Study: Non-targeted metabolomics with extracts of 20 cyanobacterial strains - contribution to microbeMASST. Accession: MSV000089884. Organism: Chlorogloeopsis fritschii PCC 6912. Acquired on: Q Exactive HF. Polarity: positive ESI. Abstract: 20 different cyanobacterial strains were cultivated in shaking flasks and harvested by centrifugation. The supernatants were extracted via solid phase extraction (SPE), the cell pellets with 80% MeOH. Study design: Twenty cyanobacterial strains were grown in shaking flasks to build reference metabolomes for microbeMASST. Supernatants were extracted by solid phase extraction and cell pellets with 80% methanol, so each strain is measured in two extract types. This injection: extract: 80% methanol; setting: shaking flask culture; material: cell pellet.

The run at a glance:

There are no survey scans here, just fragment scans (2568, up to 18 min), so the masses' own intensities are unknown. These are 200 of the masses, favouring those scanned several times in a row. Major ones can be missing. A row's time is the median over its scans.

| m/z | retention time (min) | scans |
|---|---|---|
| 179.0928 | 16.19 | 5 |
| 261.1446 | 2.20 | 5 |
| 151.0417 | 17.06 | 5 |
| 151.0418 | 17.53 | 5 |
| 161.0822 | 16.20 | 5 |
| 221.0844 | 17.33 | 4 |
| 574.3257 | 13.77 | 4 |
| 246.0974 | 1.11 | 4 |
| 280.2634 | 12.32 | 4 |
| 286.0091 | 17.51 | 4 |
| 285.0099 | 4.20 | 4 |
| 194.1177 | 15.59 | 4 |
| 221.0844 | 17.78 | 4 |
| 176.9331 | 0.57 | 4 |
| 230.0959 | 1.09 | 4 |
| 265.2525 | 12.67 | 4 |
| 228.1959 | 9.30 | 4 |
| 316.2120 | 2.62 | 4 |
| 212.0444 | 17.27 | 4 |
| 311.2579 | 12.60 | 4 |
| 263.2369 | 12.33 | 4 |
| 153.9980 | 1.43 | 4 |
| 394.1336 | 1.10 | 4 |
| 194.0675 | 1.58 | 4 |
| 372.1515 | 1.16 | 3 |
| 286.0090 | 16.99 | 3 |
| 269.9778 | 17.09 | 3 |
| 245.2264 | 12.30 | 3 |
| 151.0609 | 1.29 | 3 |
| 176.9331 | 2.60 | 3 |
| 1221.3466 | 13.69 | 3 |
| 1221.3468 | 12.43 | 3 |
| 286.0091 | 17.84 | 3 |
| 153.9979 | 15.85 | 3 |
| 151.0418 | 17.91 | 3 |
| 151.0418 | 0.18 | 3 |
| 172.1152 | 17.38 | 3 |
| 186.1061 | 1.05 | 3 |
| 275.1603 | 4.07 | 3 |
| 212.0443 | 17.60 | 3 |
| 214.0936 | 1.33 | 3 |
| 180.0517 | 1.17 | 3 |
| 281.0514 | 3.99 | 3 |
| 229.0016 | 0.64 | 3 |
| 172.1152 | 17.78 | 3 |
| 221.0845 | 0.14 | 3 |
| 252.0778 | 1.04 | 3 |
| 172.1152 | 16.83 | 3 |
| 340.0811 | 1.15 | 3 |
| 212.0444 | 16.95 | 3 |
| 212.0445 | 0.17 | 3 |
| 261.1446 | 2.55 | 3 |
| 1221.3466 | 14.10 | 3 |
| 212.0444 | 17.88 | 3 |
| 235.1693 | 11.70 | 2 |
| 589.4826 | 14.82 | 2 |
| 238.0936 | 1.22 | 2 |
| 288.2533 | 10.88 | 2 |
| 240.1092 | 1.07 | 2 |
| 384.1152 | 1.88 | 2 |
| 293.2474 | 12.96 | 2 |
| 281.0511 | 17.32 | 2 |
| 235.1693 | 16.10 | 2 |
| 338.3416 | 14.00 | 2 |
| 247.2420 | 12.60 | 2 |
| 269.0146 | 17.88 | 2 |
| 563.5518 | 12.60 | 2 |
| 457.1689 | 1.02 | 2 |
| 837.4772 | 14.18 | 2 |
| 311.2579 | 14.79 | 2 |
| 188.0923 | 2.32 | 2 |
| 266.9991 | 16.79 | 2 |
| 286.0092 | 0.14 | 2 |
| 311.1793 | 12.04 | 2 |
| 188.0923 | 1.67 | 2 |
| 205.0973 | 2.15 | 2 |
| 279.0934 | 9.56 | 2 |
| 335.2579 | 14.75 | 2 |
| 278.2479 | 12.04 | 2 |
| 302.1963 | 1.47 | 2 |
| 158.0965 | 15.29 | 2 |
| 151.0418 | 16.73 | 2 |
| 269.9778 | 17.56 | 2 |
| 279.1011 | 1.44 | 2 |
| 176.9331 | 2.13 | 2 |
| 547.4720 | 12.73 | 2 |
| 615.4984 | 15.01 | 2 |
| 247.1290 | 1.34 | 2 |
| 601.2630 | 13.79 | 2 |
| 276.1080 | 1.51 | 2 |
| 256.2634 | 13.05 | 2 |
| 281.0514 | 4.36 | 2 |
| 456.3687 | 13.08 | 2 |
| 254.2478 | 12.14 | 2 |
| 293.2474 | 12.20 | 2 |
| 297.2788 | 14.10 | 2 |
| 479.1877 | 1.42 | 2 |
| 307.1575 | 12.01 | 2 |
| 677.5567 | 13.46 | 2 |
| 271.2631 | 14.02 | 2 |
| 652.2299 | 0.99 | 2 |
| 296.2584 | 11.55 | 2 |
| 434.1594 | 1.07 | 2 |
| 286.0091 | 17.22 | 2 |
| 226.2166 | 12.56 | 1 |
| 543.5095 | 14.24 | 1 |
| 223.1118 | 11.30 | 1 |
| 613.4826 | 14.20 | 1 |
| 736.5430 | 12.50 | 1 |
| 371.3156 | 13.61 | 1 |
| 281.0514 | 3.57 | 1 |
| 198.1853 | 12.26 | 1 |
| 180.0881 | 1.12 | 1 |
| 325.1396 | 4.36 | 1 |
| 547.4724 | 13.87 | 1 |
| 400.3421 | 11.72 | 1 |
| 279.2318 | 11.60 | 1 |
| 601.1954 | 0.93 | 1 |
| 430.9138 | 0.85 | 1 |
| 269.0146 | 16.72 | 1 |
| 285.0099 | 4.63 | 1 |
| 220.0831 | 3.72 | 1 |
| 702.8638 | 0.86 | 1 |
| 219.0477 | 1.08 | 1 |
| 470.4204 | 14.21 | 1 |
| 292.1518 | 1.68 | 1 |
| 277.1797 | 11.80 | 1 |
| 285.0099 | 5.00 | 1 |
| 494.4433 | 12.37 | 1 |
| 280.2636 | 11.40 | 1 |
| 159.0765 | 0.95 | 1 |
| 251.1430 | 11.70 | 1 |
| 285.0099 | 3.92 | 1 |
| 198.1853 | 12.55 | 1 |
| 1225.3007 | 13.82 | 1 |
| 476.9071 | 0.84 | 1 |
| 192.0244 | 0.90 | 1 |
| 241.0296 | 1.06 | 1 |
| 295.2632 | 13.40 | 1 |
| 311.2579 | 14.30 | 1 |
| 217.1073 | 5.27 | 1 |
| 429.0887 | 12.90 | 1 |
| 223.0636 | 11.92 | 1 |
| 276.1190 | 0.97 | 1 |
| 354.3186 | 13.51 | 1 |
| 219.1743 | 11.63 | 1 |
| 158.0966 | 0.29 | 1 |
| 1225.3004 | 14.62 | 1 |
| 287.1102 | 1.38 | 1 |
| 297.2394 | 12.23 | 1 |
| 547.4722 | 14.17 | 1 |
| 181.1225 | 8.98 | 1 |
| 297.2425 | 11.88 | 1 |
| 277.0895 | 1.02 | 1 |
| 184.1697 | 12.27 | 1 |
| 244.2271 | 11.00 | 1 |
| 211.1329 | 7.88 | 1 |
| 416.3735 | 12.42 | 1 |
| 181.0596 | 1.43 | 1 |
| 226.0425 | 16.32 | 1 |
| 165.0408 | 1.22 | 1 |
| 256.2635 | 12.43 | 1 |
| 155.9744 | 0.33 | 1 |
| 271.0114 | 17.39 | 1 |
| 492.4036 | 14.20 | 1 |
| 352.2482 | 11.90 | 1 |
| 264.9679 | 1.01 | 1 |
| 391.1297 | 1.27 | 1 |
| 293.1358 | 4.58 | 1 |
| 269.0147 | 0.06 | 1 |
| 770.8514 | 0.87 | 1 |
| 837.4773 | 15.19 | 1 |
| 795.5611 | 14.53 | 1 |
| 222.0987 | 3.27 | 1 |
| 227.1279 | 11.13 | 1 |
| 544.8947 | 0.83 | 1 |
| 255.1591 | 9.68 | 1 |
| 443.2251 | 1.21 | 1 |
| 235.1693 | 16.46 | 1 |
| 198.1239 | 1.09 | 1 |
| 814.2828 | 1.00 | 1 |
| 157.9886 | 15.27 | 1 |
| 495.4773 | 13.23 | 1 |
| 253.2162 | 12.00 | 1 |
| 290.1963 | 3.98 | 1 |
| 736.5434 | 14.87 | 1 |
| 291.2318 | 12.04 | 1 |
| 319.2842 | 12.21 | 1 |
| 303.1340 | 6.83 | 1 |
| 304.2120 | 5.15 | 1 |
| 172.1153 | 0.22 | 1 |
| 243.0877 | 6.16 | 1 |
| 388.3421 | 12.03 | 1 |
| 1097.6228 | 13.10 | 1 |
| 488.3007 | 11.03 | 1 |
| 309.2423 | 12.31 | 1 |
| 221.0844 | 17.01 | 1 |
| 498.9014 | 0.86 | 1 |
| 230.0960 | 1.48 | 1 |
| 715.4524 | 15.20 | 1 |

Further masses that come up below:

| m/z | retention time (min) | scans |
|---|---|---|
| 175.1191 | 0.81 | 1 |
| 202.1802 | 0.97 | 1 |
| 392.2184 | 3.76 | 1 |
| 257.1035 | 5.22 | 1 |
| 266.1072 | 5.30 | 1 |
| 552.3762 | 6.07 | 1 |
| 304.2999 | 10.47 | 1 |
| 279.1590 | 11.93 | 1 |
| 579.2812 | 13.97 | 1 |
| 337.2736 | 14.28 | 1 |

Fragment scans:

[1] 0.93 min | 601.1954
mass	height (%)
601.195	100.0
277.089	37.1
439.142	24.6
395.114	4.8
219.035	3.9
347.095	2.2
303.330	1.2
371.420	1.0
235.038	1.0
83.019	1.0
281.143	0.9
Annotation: [M+Na]+ of C21H38O18; a weak lead is OCC(O)COC1OC(CO)C(O)C(OC2OC(CO)C(OC3OC(CO)C(O)C(O)C3O)C(O)C2O)C1O or something close to it. Likely class: Glycerolipids.
Peaks:
  m/z 601.195 precursor
  m/z 347.095 C12H20NaO10+
  m/z 277.089 C9H18NaO8+

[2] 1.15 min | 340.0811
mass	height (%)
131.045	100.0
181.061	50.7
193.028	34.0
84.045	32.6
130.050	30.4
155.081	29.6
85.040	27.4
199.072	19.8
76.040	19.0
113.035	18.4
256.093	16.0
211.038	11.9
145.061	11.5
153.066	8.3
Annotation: [M+H]+ of C10H17N3O8S; probably NC(CCC(=O)NC(CS(=O)O)C(=O)NCC(=O)O)C(=O)O or a near isomer. Likely class: Carboxylic acids and derivatives.
Peaks:
  m/z 256.093 C10H14N3O5+
  m/z 211.038 C5H11N2O5S+
  m/z 199.072 C8H11N2O4+
  m/z 193.028 C5H9N2O4S+
  m/z 181.061 C8H9N2O3+
  m/z 155.081 C7H11N2O2+
  m/z 153.066 C7H9N2O2+
  m/z 145.061 C5H9N2O3+
  m/z 131.045 C4H7N2O3+
  m/z 130.050 C5H8NO3+
  m/z 113.035 C4H5N2O2+
  m/z 85.040 C3H5N2O+
  m/z 84.045 C4H6NO+
  m/z 76.040 C2H6NO2+

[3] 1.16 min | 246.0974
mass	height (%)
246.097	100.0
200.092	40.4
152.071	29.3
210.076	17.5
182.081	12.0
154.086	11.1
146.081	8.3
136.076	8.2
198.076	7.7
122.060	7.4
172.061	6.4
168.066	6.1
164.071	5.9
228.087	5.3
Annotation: Tentatively Mycosporine glycine, COC1=C(NCC(=O)O)CC(O)(CO)CC1=O (C10H15NO6, [M+H]+). Likely class: Carboxylic acids and derivatives.
Possible structures for C10H15NO6 [M+H]+ (probability):
  53% Mycosporine glycine, COC1=C(NCC(=O)O)CC(O)(CO)CC1=O
  47% none of these
Peaks:
  m/z 246.097 precursor
  m/z 228.087 C10H14NO5+
  m/z 210.076 C10H12NO4+
  m/z 200.092 C9H14NO4+
  m/z 198.076 C9H12NO4+
  m/z 182.081 C9H12NO3+
  m/z 172.061 C7H10NO4+
  m/z 168.066 C8H10NO3+
  m/z 164.071 C9H10NO2+
  m/z 154.086 C8H12NO2+
  m/z 152.071 C8H10NO2+
  m/z 146.081 C6H12NO3+
  m/z 136.076 C8H10NO+
  m/z 122.060 C7H8NO+

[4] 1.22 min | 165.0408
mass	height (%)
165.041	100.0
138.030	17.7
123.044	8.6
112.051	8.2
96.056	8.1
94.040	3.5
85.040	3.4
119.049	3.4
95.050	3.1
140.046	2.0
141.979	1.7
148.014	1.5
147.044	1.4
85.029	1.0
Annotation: [M+H]+ of C6H4N4O2: Lumazine, O=c1[nH]c(=O)c2nccnc2[nH]1.

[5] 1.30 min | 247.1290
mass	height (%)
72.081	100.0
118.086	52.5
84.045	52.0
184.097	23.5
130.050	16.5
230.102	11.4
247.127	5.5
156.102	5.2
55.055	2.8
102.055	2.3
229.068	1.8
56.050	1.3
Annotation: Likely gamma-glutamylvaline, CC(C)C(NC(=O)CCC(N)C(=O)O)C(=O)O (C10H18N2O5, [M+H]+). Likely class: Carboxylic acids and derivatives.
Possible structures for C10H18N2O5 [M+H]+ (probability):
  71% gamma-glutamylvaline, CC(C)C(NC(=O)CCC(N)C(=O)O)C(=O)O
  4% 2-amino-5-[[(1S)-1-carboxybutyl]amino]-5-oxopentanoic acid, CCCC(NC(=O)CCC(N)C(=O)O)C(=O)O
  25% none of these
Peaks:
  m/z 247.127 precursor
  m/z 230.102 C10H16NO5+
  m/z 184.097 C9H14NO3+
  m/z 156.102 C8H14NO2+
  m/z 130.050 C5H8NO3+ (piece *C(=O)CCC(N)C(=O)O)
  m/z 118.086 C5H12NO2+ (piece *NC(C(=O)O)C(C)C)
  m/z 84.045 C4H6NO+
  m/z 72.081 C4H10N+ valine immonium

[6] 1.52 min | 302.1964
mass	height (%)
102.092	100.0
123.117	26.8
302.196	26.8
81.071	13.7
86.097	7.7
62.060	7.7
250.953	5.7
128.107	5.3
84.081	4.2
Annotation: Tentatively CC1(C)CC(OC(=O)CCC(=O)O)CC(C)(C)N1CCO (C15H27NO5, [M+H]+).
Possible structures for C15H27NO5 [M+H]+ (probability):
  70% CC1(C)CC(OC(=O)CCC(=O)O)CC(C)(C)N1CCO
  30% none of these
Peaks:
  m/z 302.196 precursor
  m/z 128.107 C7H14NO+
  m/z 123.117 C9H15+
  m/z 102.092 C5H12NO+
  m/z 86.097 C5H12N+
  m/z 84.081 C5H10N+
  m/z 81.071 C6H9+
  m/z 62.060 C2H8NO+

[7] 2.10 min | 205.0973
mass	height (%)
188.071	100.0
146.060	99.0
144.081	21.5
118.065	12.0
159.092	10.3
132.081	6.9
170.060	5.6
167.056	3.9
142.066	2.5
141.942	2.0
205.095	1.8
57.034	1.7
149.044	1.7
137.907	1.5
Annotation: Tryptophan, C11H12N2O2, [M+H]+, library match (level 2). SMILES NC(Cc1c[nH]c2ccccc12)C(=O)O Alternative with the same formula: O=C(O)CNCc1c[nH]c2ccccc12. Compound class: Indoles and derivatives.
Peaks:
  m/z 188.071 C11H10NO2+
  m/z 170.060 C11H8NO+
  m/z 159.092 C10H11N2+
  m/z 146.060 C9H8NO+
  m/z 144.081 C10H10N+
  m/z 142.066 C10H8N+
  m/z 132.081 C9H10N+
  m/z 118.065 C8H8N+

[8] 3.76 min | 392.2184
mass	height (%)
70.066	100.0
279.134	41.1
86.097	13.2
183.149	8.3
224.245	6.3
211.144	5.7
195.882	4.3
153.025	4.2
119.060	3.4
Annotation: [M+H]+ of C20H29N3O5; a weak lead is Ile-Pro-Tyr, CCC(C)C(N)C(=O)N1CCCC1C(=O)NC(Cc1ccc(O)cc1)C(=O)O or something close to it. Likely class: Carboxylic acids and derivatives.
Possible structures for C20H29N3O5 [M+H]+ (probability):
  29% Ile-Pro-Tyr, CCC(C)C(N)C(=O)N1CCCC1C(=O)NC(Cc1ccc(O)cc1)C(=O)O
  15% Leu-Pro-Tyr, CC(C)CC(N)C(=O)N1CCCC1C(=O)NC(Cc1ccc(O)cc1)C(=O)O
  56% none of these
Peaks:
  m/z 279.134 C14H19N2O4+
  m/z 211.144 C11H19N2O2+
  m/z 183.149 C10H19N2O+
  m/z 86.097 C5H12N+
  m/z 70.066 C4H8N+

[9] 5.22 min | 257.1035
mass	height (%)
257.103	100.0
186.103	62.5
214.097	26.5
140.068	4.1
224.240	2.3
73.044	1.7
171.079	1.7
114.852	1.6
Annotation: Likely Lumiflavin, Cc1cc2nc3c(O)nc(=O)nc-3n(C)c2cc1C (C13H12N4O2, [M+H]+). Likely class: Pteridines and derivatives.
Possible structures for C13H12N4O2 [M+H]+ (probability):
  81% Lumiflavin, Cc1cc2nc3c(O)nc(=O)nc-3n(C)c2cc1C
  19% none of these
Peaks:
  m/z 257.103 precursor
  m/z 214.097 C12H12N3O+
  m/z 186.103 C11H12N3+

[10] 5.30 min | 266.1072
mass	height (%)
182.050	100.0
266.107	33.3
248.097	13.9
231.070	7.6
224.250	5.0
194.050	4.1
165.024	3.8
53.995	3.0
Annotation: Likely CSc1nc(NCC=C(C)CO)c2[nH]cnc2n1 (C11H15N5OS, [M+H]+). Likely class: Imidazopyrimidines.
Possible structures for C11H15N5OS [M+H]+ (probability):
  80% CSc1nc(NCC=C(C)CO)c2[nH]cnc2n1
  20% none of these
Peaks:
  m/z 266.107 precursor
  m/z 248.097 C11H14N5S+
  m/z 231.070 C11H11N4S+
  m/z 194.050 C7H8N5S+ (piece *CNc1nc(SC)nc2nc[nH]c12)
  m/z 182.050 C6H8N5S+ (piece *Nc1nc(SC)nc2nc[nH]c12)

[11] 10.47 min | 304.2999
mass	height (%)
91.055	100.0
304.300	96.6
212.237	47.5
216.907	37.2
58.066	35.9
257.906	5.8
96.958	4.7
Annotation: [M]+ of C21H38N: Benzododecinium, CCCCCCCCCCCC[N+](C)(C)Cc1ccccc1, or an isomer much like it. Likely class: Benzene and substituted derivatives.
Peaks:
  m/z 304.300 precursor
  m/z 212.237 C14H30N+
  m/z 91.055 C7H7+
  m/z 58.066 C3H8N+

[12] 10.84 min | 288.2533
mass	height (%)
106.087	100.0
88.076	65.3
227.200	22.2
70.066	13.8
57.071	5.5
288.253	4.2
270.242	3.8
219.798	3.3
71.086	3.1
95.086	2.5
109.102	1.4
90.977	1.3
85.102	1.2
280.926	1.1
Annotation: [M+H]+, C16H33NO3, CCCCCCCCCCCC(=O)N(CCO)CCO, Lauryl diethanolamide [level 2] The spectrum does not place double bonds or branches. Belongs to Lipids and lipid-like molecules / Fatty Acyls.
Peaks:
  m/z 288.253 precursor
  m/z 227.200 C14H27O2+
  m/z 109.102 C8H13+
  m/z 106.087 C4H12NO2+
  m/z 95.086 C7H11+
  m/z 88.076 C4H10NO+
  m/z 85.102 C6H13+
  m/z 71.086 C5H11+
  m/z 70.066 C4H8N+
  m/z 57.071 C4H9+

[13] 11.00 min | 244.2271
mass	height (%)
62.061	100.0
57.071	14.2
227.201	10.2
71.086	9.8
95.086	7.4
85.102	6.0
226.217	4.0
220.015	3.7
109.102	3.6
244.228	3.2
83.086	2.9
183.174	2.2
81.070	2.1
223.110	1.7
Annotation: N-lauroylethanolamine, C14H29NO2, [M+H]+, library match (level 2). SMILES CCCCCCCCCCCC(=O)NCCO Chain isomers are possible. Belongs to Organic nitrogen compounds > Organonitrogen compounds.
Peaks:
  m/z 244.228 precursor
  m/z 227.201 C14H27O2+
  m/z 226.217 C14H28NO+
  m/z 183.174 C12H23O+
  m/z 109.102 C8H13+
  m/z 95.086 C7H11+
  m/z 81.070 C6H9+
  m/z 71.086 C5H11+
  m/z 62.061 C2H8NO+
  m/z 57.071 C4H9+

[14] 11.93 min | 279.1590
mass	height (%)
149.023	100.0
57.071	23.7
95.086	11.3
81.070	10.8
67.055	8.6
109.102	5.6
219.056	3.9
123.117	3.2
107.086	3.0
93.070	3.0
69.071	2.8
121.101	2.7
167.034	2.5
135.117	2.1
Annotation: [M+H]+ of C16H22O4; a weak lead is Dibutyl phthalate, CCCCOC(=O)c1ccccc1C(=O)OCCCC or something close to it. Likely class: Benzene and substituted derivatives.
Peaks:
  m/z 149.023 C8H5O3+
  m/z 109.102 C8H13+
  m/z 95.086 C7H11+
  m/z 81.070 C6H9+
  m/z 67.055 C5H7+
  m/z 57.071 C4H9+

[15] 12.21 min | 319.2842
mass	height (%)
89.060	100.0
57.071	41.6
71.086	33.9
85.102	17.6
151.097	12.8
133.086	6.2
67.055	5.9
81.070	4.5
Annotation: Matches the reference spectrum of Triethylene Glycol Monododecyl Ether. Formula C18H38O4, ion [M+H]+, structure CCCCCCCCCCCCOCCOCCOCCO. Branching and double-bond position are not determined by this spectrum.
Peaks:
  m/z 151.097 C6H15O4+
  m/z 85.102 C6H13+
  m/z 71.086 C5H11+
  m/z 57.071 C4H9+

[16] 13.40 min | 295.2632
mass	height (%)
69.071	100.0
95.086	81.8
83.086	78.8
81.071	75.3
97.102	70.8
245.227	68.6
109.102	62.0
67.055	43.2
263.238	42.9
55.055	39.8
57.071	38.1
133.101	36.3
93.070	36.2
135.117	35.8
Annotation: Tentatively the lipid FA 18:1;O methyl ester (C19H36O3, [M+H-H2O]+).
Peaks:
  m/z 263.238 C18H31O+
  m/z 245.227 C18H29+
  m/z 135.117 C10H15+
  m/z 133.101 C10H13+
  m/z 109.102 C8H13+
  m/z 97.102 C7H13+
  m/z 95.086 C7H11+
  m/z 93.070 C7H9+
  m/z 83.086 C6H11+
  m/z 81.071 C6H9+
  m/z 69.071 C5H9+
  m/z 67.055 C5H7+
  m/z 57.071 C4H9+
  m/z 55.055 C4H7+

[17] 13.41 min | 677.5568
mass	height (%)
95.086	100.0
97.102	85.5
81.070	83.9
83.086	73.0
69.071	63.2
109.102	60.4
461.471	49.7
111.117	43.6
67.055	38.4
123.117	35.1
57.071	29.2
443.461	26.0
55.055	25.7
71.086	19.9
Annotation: [M+H]+ of C38H76O9; a weak lead is CC(O)CC(O)CCCCCCCCCCCCCCCCCCCCCCCCCC(O)CCOC1OC(CO)C(O)C(O)C1O or something close to it. Likely class: Fatty Acyls.
Peaks:
  m/z 123.117 C9H15+
  m/z 111.117 C8H15+
  m/z 109.102 C8H13+
  m/z 97.102 C7H13+
  m/z 95.086 C7H11+
  m/z 83.086 C6H11+
  m/z 81.070 C6H9+
  m/z 71.086 C5H11+
  m/z 69.071 C5H9+
  m/z 67.055 C5H7+
  m/z 57.071 C4H9+
  m/z 55.055 C4H7+

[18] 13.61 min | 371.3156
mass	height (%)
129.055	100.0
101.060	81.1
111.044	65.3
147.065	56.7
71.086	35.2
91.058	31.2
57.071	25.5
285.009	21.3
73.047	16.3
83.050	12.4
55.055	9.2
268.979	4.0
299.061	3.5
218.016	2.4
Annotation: [M+H]+, C22H42O4, C(CCC)C(CC)COC(=O)CCCCC(=O)OCC(CC)CCCC, Di(2-ethylhexyl) adipate [level 2]. Belongs to Lipids and lipid-like molecules > Fatty Acyls.
Peaks:
  m/z 147.065 C6H11O4+
  m/z 129.055 C6H9O3+
  m/z 111.044 C6H7O2+
  m/z 101.060 C5H9O2+
  m/z 83.050 C5H7O+
  m/z 71.086 C5H11+
  m/z 57.071 C4H9+ (piece *CCCC)
  m/z 55.055 C4H7+

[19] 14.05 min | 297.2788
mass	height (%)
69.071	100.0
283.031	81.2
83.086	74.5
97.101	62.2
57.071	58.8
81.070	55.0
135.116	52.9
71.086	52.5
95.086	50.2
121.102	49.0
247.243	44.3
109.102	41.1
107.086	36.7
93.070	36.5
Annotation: Tentatively the lipid FA 18:1 methyl ester (C19H36O2, [M+H]+).
Peaks:
  m/z 247.243 C18H31+
  m/z 135.116 C10H15+
  m/z 121.102 C9H13+
  m/z 109.102 C8H13+
  m/z 107.086 C8H11+
  m/z 97.101 C7H13+
  m/z 95.086 C7H11+
  m/z 93.070 C7H9+
  m/z 83.086 C6H11+
  m/z 81.070 C6H9+
  m/z 71.086 C5H11+
  m/z 69.071 C5H9+
  m/z 57.071 C4H9+

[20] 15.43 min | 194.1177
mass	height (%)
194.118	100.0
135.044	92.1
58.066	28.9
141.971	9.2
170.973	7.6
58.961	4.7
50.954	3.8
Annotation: Tentatively (4-carboxyphenyl)methyl-trimethylazanium, C[N+](C)(C)Cc1ccc(C(=O)O)cc1 (C11H16NO2, [M]+).
Possible structures for C11H16NO2 [M]+ (probability):
  56% (4-carboxyphenyl)methyl-trimethylazanium, C[N+](C)(C)Cc1ccc(C(=O)O)cc1
  6% (3-carboxyphenyl)methyl-trimethylazanium, C[N+](C)(C)Cc1cccc(C(=O)O)c1
  38% none of these
Peaks:
  m/z 194.118 precursor
  m/z 135.044 C8H7O2+
  m/z 58.066 C3H8N+

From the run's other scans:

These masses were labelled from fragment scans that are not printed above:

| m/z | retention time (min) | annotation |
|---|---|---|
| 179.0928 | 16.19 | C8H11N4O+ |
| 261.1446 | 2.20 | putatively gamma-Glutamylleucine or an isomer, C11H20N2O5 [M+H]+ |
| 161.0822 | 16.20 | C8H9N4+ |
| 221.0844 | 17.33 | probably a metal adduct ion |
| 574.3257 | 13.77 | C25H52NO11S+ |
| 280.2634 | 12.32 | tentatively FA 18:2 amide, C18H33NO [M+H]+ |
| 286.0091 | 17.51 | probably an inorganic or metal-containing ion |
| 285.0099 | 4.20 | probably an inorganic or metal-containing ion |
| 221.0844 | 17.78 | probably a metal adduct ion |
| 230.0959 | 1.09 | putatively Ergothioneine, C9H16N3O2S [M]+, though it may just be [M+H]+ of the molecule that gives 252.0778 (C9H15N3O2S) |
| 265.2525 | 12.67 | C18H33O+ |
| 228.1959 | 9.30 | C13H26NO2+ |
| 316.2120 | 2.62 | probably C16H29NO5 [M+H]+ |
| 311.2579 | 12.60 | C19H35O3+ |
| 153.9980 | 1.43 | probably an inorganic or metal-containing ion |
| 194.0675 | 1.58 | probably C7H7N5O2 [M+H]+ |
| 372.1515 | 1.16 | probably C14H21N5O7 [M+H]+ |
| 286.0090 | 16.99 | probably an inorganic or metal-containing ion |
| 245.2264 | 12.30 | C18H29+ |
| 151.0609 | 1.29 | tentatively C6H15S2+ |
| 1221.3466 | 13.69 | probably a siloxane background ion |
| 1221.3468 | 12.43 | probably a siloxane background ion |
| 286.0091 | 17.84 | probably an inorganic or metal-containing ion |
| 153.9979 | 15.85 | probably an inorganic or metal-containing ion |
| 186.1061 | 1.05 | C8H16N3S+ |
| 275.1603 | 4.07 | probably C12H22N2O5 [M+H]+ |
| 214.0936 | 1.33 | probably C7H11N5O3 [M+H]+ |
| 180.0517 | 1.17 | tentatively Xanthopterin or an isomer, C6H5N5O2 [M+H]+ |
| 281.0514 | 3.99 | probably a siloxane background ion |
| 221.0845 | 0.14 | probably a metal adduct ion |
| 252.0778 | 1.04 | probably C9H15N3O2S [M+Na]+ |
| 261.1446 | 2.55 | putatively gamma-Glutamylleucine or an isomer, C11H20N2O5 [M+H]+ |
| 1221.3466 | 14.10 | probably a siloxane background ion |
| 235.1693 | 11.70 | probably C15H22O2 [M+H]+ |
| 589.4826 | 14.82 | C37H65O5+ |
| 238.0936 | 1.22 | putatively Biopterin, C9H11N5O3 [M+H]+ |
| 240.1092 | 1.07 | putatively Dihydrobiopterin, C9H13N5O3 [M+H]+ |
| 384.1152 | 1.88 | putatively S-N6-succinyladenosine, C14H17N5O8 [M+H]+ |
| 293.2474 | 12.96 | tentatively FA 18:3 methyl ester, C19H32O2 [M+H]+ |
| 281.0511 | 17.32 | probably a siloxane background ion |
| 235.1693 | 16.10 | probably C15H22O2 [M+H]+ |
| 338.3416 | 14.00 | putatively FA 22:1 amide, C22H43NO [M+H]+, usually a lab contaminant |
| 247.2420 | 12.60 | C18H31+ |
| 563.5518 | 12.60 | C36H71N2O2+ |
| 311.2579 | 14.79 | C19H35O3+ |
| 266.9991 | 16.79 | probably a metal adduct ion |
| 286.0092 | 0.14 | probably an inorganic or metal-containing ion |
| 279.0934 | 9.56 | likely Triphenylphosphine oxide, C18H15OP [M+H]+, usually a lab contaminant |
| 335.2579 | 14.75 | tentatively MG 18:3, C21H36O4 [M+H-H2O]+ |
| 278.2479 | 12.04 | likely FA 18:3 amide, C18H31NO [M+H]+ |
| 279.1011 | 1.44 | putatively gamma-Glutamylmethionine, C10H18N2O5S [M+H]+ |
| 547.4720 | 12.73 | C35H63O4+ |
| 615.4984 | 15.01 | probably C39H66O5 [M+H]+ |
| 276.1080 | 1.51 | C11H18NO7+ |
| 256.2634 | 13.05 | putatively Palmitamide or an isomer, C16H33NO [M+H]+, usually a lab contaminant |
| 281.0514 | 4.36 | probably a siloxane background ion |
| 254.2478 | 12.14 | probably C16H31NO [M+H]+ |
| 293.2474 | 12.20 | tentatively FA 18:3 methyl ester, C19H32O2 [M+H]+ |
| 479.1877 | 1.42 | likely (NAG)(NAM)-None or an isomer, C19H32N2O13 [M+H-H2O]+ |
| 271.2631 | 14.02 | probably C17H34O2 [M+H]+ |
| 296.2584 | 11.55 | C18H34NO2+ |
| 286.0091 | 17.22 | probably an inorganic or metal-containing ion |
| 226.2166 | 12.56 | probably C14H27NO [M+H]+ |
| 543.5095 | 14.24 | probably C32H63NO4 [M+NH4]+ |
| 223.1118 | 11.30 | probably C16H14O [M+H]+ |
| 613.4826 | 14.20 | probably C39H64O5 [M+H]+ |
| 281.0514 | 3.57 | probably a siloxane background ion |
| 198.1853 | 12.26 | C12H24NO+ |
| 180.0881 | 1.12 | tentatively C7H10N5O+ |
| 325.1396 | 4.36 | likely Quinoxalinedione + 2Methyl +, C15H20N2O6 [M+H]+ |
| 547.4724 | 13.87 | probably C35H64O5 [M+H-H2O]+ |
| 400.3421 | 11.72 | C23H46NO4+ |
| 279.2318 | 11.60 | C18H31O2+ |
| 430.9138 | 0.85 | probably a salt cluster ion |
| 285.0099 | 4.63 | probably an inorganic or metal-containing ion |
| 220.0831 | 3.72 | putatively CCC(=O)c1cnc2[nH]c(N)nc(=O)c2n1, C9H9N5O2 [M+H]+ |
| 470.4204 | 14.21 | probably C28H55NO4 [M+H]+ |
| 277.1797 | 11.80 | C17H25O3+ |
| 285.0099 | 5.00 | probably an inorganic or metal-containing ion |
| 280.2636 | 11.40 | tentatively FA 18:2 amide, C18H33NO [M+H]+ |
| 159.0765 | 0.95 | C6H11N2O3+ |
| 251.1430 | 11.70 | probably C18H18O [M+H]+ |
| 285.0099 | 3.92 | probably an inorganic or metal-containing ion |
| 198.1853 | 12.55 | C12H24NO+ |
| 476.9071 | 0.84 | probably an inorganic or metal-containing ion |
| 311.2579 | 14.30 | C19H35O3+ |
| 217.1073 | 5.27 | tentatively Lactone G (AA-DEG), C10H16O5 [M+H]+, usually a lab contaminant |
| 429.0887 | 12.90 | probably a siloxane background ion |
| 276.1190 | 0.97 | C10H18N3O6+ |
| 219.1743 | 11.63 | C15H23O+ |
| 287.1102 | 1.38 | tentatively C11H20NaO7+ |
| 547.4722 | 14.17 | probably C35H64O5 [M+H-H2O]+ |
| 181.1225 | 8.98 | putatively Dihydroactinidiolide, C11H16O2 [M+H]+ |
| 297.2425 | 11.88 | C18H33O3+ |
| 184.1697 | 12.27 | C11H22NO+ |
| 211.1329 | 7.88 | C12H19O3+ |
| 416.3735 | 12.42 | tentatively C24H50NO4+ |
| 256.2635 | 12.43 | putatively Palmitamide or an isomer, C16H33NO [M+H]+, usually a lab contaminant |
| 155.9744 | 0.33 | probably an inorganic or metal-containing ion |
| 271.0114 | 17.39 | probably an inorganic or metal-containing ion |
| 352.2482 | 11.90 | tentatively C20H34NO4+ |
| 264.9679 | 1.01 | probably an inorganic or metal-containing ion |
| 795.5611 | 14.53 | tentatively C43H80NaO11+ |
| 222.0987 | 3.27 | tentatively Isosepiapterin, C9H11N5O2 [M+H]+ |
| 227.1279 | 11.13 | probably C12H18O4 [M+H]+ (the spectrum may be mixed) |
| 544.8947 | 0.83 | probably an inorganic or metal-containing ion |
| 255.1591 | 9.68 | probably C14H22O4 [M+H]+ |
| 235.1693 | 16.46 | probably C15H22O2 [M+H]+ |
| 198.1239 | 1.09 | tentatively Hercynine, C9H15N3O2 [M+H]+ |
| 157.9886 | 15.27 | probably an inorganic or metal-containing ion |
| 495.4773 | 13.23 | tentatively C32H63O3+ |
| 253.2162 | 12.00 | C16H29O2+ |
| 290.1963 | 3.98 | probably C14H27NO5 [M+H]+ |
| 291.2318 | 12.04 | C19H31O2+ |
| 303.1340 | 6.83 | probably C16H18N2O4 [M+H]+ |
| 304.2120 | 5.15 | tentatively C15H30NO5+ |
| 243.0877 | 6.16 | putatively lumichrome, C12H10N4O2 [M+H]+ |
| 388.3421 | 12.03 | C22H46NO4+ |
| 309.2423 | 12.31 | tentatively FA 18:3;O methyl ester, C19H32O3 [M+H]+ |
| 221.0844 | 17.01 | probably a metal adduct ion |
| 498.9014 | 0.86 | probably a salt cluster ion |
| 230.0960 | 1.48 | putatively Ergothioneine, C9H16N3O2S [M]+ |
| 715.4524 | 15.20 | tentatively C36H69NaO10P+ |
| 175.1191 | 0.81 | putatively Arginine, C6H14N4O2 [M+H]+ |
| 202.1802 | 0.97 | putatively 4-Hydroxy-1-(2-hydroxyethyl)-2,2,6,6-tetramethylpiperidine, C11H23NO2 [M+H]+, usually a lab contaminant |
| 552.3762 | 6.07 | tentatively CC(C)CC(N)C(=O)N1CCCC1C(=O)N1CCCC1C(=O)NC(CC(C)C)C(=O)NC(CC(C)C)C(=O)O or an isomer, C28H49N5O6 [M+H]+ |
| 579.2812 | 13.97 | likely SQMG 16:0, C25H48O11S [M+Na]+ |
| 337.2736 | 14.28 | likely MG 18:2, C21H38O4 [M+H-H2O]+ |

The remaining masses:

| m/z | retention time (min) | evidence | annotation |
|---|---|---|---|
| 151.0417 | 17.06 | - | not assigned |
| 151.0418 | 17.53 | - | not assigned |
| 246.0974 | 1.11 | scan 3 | tentatively Mycosporine glycine, C10H15NO6 [M+H]+ |
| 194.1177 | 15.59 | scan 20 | tentatively (4-carboxyphenyl)methyl-trimethylazanium, C11H16NO2 [M]+, usually a lab contaminant |
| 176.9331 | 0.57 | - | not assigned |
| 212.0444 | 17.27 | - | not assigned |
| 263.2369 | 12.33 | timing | probably [M+H-NH3]+ of the molecule that gives 280.2634 (tentatively FA 18:2 amide) |
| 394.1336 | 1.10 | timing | probably [M+Na]+ of the molecule that gives 372.1515 (C14H21N5O7) |
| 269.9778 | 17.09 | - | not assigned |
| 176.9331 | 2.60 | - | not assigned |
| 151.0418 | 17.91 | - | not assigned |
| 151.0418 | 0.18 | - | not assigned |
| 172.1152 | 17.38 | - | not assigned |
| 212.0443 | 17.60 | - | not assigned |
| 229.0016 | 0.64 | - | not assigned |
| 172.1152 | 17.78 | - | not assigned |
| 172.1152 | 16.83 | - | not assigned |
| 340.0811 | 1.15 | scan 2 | likely NC(CCC(=O)NC(CS(=O)O)C(=O)NCC(=O)O)C(=O)O or an isomer, C10H17N3O8S [M+H]+ |
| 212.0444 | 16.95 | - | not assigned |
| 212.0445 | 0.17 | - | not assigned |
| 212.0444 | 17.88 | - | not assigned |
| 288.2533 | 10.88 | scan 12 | putatively Lauryl diethanolamide or an isomer, C16H33NO3 [M+H]+, usually a lab contaminant |
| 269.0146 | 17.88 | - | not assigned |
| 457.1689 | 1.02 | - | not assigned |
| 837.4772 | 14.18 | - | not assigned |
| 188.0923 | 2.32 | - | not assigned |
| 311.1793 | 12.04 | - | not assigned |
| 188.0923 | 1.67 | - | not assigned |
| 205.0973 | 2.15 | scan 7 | putatively Tryptophan or an isomer, C11H12N2O2 [M+H]+ |
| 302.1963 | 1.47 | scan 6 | tentatively CC1(C)CC(OC(=O)CCC(=O)O)CC(C)(C)N1CCO, C15H27NO5 [M+H]+, usually a lab contaminant |
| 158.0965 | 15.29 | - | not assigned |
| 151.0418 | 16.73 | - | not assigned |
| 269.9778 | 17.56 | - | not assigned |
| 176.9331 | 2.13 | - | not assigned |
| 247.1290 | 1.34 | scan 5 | likely gamma-glutamylvaline, C10H18N2O5 [M+H]+ |
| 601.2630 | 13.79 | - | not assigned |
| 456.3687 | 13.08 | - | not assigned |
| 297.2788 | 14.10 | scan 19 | tentatively FA 18:1 methyl ester, C19H36O2 [M+H]+ |
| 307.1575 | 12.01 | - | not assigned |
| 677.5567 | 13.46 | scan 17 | tentatively CC(O)CC(O)CCCCCCCCCCCCCCCCCCCCCCCCCC(O)CCOC1OC(CO)C(O)C(O)C1O or an isomer, C38H76O9 [M+H]+ |
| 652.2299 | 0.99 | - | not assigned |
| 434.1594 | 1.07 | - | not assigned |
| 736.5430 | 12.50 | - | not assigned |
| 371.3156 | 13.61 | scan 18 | putatively Di(2-ethylhexyl) adipate, C22H42O4 [M+H]+, usually a lab contaminant |
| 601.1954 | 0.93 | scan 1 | tentatively OCC(O)COC1OC(CO)C(O)C(OC2OC(CO)C(OC3OC(CO)C(O)C(O)C3O)C(O)C2O)C1O or an isomer, C21H38O18 [M+Na]+ |
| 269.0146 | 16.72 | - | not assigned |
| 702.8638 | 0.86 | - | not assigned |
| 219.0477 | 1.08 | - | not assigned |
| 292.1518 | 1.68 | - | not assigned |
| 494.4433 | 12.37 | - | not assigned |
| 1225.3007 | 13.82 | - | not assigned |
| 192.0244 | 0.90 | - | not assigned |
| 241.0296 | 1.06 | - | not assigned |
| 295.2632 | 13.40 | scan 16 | tentatively FA 18:1;O methyl ester, C19H36O3 [M+H-H2O]+ |
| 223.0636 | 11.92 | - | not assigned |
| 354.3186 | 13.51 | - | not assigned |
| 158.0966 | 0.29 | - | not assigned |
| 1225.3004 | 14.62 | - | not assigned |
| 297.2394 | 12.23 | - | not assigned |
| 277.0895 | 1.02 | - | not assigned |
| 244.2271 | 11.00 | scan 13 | putatively N-lauroylethanolamine or an isomer, C14H29NO2 [M+H]+ |
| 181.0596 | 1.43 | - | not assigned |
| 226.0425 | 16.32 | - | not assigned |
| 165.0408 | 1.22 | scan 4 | likely Lumazine, C6H4N4O2 [M+H]+ |
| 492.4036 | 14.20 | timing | probably [M+Na]+ of the molecule that gives 470.4204 (C28H55NO4) |
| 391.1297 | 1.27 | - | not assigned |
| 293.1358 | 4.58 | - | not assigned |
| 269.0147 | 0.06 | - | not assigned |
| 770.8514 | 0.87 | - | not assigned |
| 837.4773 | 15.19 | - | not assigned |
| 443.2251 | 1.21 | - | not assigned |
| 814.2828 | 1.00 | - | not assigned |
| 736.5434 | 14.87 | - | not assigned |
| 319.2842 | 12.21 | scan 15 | putatively Triethylene Glycol Monododecyl Ether or an isomer, C18H38O4 [M+H]+, usually a lab contaminant |
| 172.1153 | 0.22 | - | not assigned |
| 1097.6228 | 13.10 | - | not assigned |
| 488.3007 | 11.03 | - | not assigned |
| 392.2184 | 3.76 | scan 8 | tentatively Ile-Pro-Tyr or an isomer, C20H29N3O5 [M+H]+ |
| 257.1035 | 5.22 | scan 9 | likely Lumiflavin, C13H12N4O2 [M+H]+ |
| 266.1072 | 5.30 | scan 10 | likely CSc1nc(NCC=C(C)CO)c2[nH]cnc2n1, C11H15N5OS [M+H]+ |
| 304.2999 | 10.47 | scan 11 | Benzododecinium or an isomer, C21H38N [M]+, usually a lab contaminant |
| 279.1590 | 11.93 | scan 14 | tentatively Dibutyl phthalate or an isomer, C16H22O4 [M+H]+, usually a lab contaminant |

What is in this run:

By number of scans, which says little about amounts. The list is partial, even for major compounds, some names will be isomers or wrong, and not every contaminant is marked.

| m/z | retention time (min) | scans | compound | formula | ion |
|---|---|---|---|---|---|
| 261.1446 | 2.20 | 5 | putatively gamma-Glutamylleucine or an isomer | C11H20N2O5 | [M+H]+ |
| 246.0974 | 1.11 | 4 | tentatively Mycosporine glycine | C10H15NO6 | [M+H]+ |
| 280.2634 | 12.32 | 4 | tentatively FA 18:2 amide | C18H33NO | [M+H]+ |
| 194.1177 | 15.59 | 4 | tentatively (4-carboxyphenyl)methyl-trimethylazanium, usually a lab contaminant | C11H16NO2 | [M]+ |
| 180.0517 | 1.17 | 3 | tentatively Xanthopterin or an isomer | C6H5N5O2 | [M+H]+ |
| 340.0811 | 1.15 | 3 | likely NC(CCC(=O)NC(CS(=O)O)C(=O)NCC(=O)O)C(=O)O or an isomer | C10H17N3O8S | [M+H]+ |
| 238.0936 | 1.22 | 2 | putatively Biopterin | C9H11N5O3 | [M+H]+ |
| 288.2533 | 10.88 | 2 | putatively Lauryl diethanolamide or an isomer, usually a lab contaminant | C16H33NO3 | [M+H]+ |
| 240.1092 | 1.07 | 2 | putatively Dihydrobiopterin | C9H13N5O3 | [M+H]+ |
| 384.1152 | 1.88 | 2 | putatively S-N6-succinyladenosine | C14H17N5O8 | [M+H]+ |
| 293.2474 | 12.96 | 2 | tentatively FA 18:3 methyl ester | C19H32O2 | [M+H]+ |
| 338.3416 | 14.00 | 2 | putatively FA 22:1 amide, usually a lab contaminant | C22H43NO | [M+H]+ |
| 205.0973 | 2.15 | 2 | putatively Tryptophan or an isomer | C11H12N2O2 | [M+H]+ |
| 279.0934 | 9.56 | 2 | likely Triphenylphosphine oxide, usually a lab contaminant | C18H15OP | [M+H]+ |
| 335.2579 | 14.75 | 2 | tentatively MG 18:3 | C21H36O4 | [M+H-H2O]+ |
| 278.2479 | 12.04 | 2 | likely FA 18:3 amide | C18H31NO | [M+H]+ |
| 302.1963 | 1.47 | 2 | tentatively CC1(C)CC(OC(=O)CCC(=O)O)CC(C)(C)N1CCO, usually a lab contaminant | C15H27NO5 | [M+H]+ |
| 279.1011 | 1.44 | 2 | putatively gamma-Glutamylmethionine | C10H18N2O5S | [M+H]+ |
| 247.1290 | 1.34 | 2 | likely gamma-glutamylvaline | C10H18N2O5 | [M+H]+ |
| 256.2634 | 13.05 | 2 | putatively Palmitamide or an isomer, usually a lab contaminant | C16H33NO | [M+H]+ |
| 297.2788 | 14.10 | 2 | tentatively FA 18:1 methyl ester | C19H36O2 | [M+H]+ |
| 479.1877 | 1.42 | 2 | likely (NAG)(NAM)-None or an isomer | C19H32N2O13 | [M+H-H2O]+ |
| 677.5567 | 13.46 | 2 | tentatively CC(O)CC(O)CCCCCCCCCCCCCCCCCCCCCCCCCC(O)CCOC1OC(CO)C(O)C(O)C1O or an isomer | C38H76O9 | [M+H]+ |
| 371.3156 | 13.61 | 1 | putatively Di(2-ethylhexyl) adipate, usually a lab contaminant | C22H42O4 | [M+H]+ |
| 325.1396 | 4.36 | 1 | likely Quinoxalinedione + 2Methyl + | C15H20N2O6 | [M+H]+ |
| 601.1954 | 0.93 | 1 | tentatively OCC(O)COC1OC(CO)C(O)C(OC2OC(CO)C(OC3OC(CO)C(O)C(O)C3O)C(O)C2O)C1O or an isomer | C21H38O18 | [M+Na]+ |
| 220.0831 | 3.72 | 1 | putatively CCC(=O)c1cnc2[nH]c(N)nc(=O)c2n1 | C9H9N5O2 | [M+H]+ |
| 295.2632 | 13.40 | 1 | tentatively FA 18:1;O methyl ester | C19H36O3 | [M+H-H2O]+ |
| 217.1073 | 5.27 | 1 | tentatively Lactone G (AA-DEG), usually a lab contaminant | C10H16O5 | [M+H]+ |
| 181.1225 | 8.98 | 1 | putatively Dihydroactinidiolide | C11H16O2 | [M+H]+ |
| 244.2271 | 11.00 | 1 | putatively N-lauroylethanolamine or an isomer | C14H29NO2 | [M+H]+ |
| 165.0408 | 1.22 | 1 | likely Lumazine | C6H4N4O2 | [M+H]+ |
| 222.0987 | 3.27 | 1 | tentatively Isosepiapterin | C9H11N5O2 | [M+H]+ |
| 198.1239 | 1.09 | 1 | tentatively Hercynine | C9H15N3O2 | [M+H]+ |
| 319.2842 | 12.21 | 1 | putatively Triethylene Glycol Monododecyl Ether or an isomer, usually a lab contaminant | C18H38O4 | [M+H]+ |
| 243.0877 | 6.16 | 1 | putatively lumichrome | C12H10N4O2 | [M+H]+ |
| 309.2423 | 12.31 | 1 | tentatively FA 18:3;O methyl ester | C19H32O3 | [M+H]+ |
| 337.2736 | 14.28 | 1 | likely MG 18:2 | C21H38O4 | [M+H-H2O]+ |
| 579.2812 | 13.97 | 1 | likely SQMG 16:0 | C25H48O11S | [M+Na]+ |
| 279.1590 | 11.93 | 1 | tentatively Dibutyl phthalate or an isomer, usually a lab contaminant | C16H22O4 | [M+H]+ |
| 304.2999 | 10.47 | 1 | Benzododecinium or an isomer, usually a lab contaminant | C21H38N | [M]+ |
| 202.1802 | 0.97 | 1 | putatively 4-Hydroxy-1-(2-hydroxyethyl)-2,2,6,6-tetramethylpiperidine, usually a lab contaminant | C11H23NO2 | [M+H]+ |
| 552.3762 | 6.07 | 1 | tentatively CC(C)CC(N)C(=O)N1CCCC1C(=O)N1CCCC1C(=O)NC(CC(C)C)C(=O)NC(CC(C)C)C(=O)O or an isomer | C28H49N5O6 | [M+H]+ |
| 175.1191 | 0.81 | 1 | putatively Arginine | C6H14N4O2 | [M+H]+ |
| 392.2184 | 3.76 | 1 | tentatively Ile-Pro-Tyr or an isomer | C20H29N3O5 | [M+H]+ |
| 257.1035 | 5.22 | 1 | likely Lumiflavin | C13H12N4O2 | [M+H]+ |
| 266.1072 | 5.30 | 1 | likely CSc1nc(NCC=C(C)CO)c2[nH]cnc2n1 | C11H15N5OS | [M+H]+ |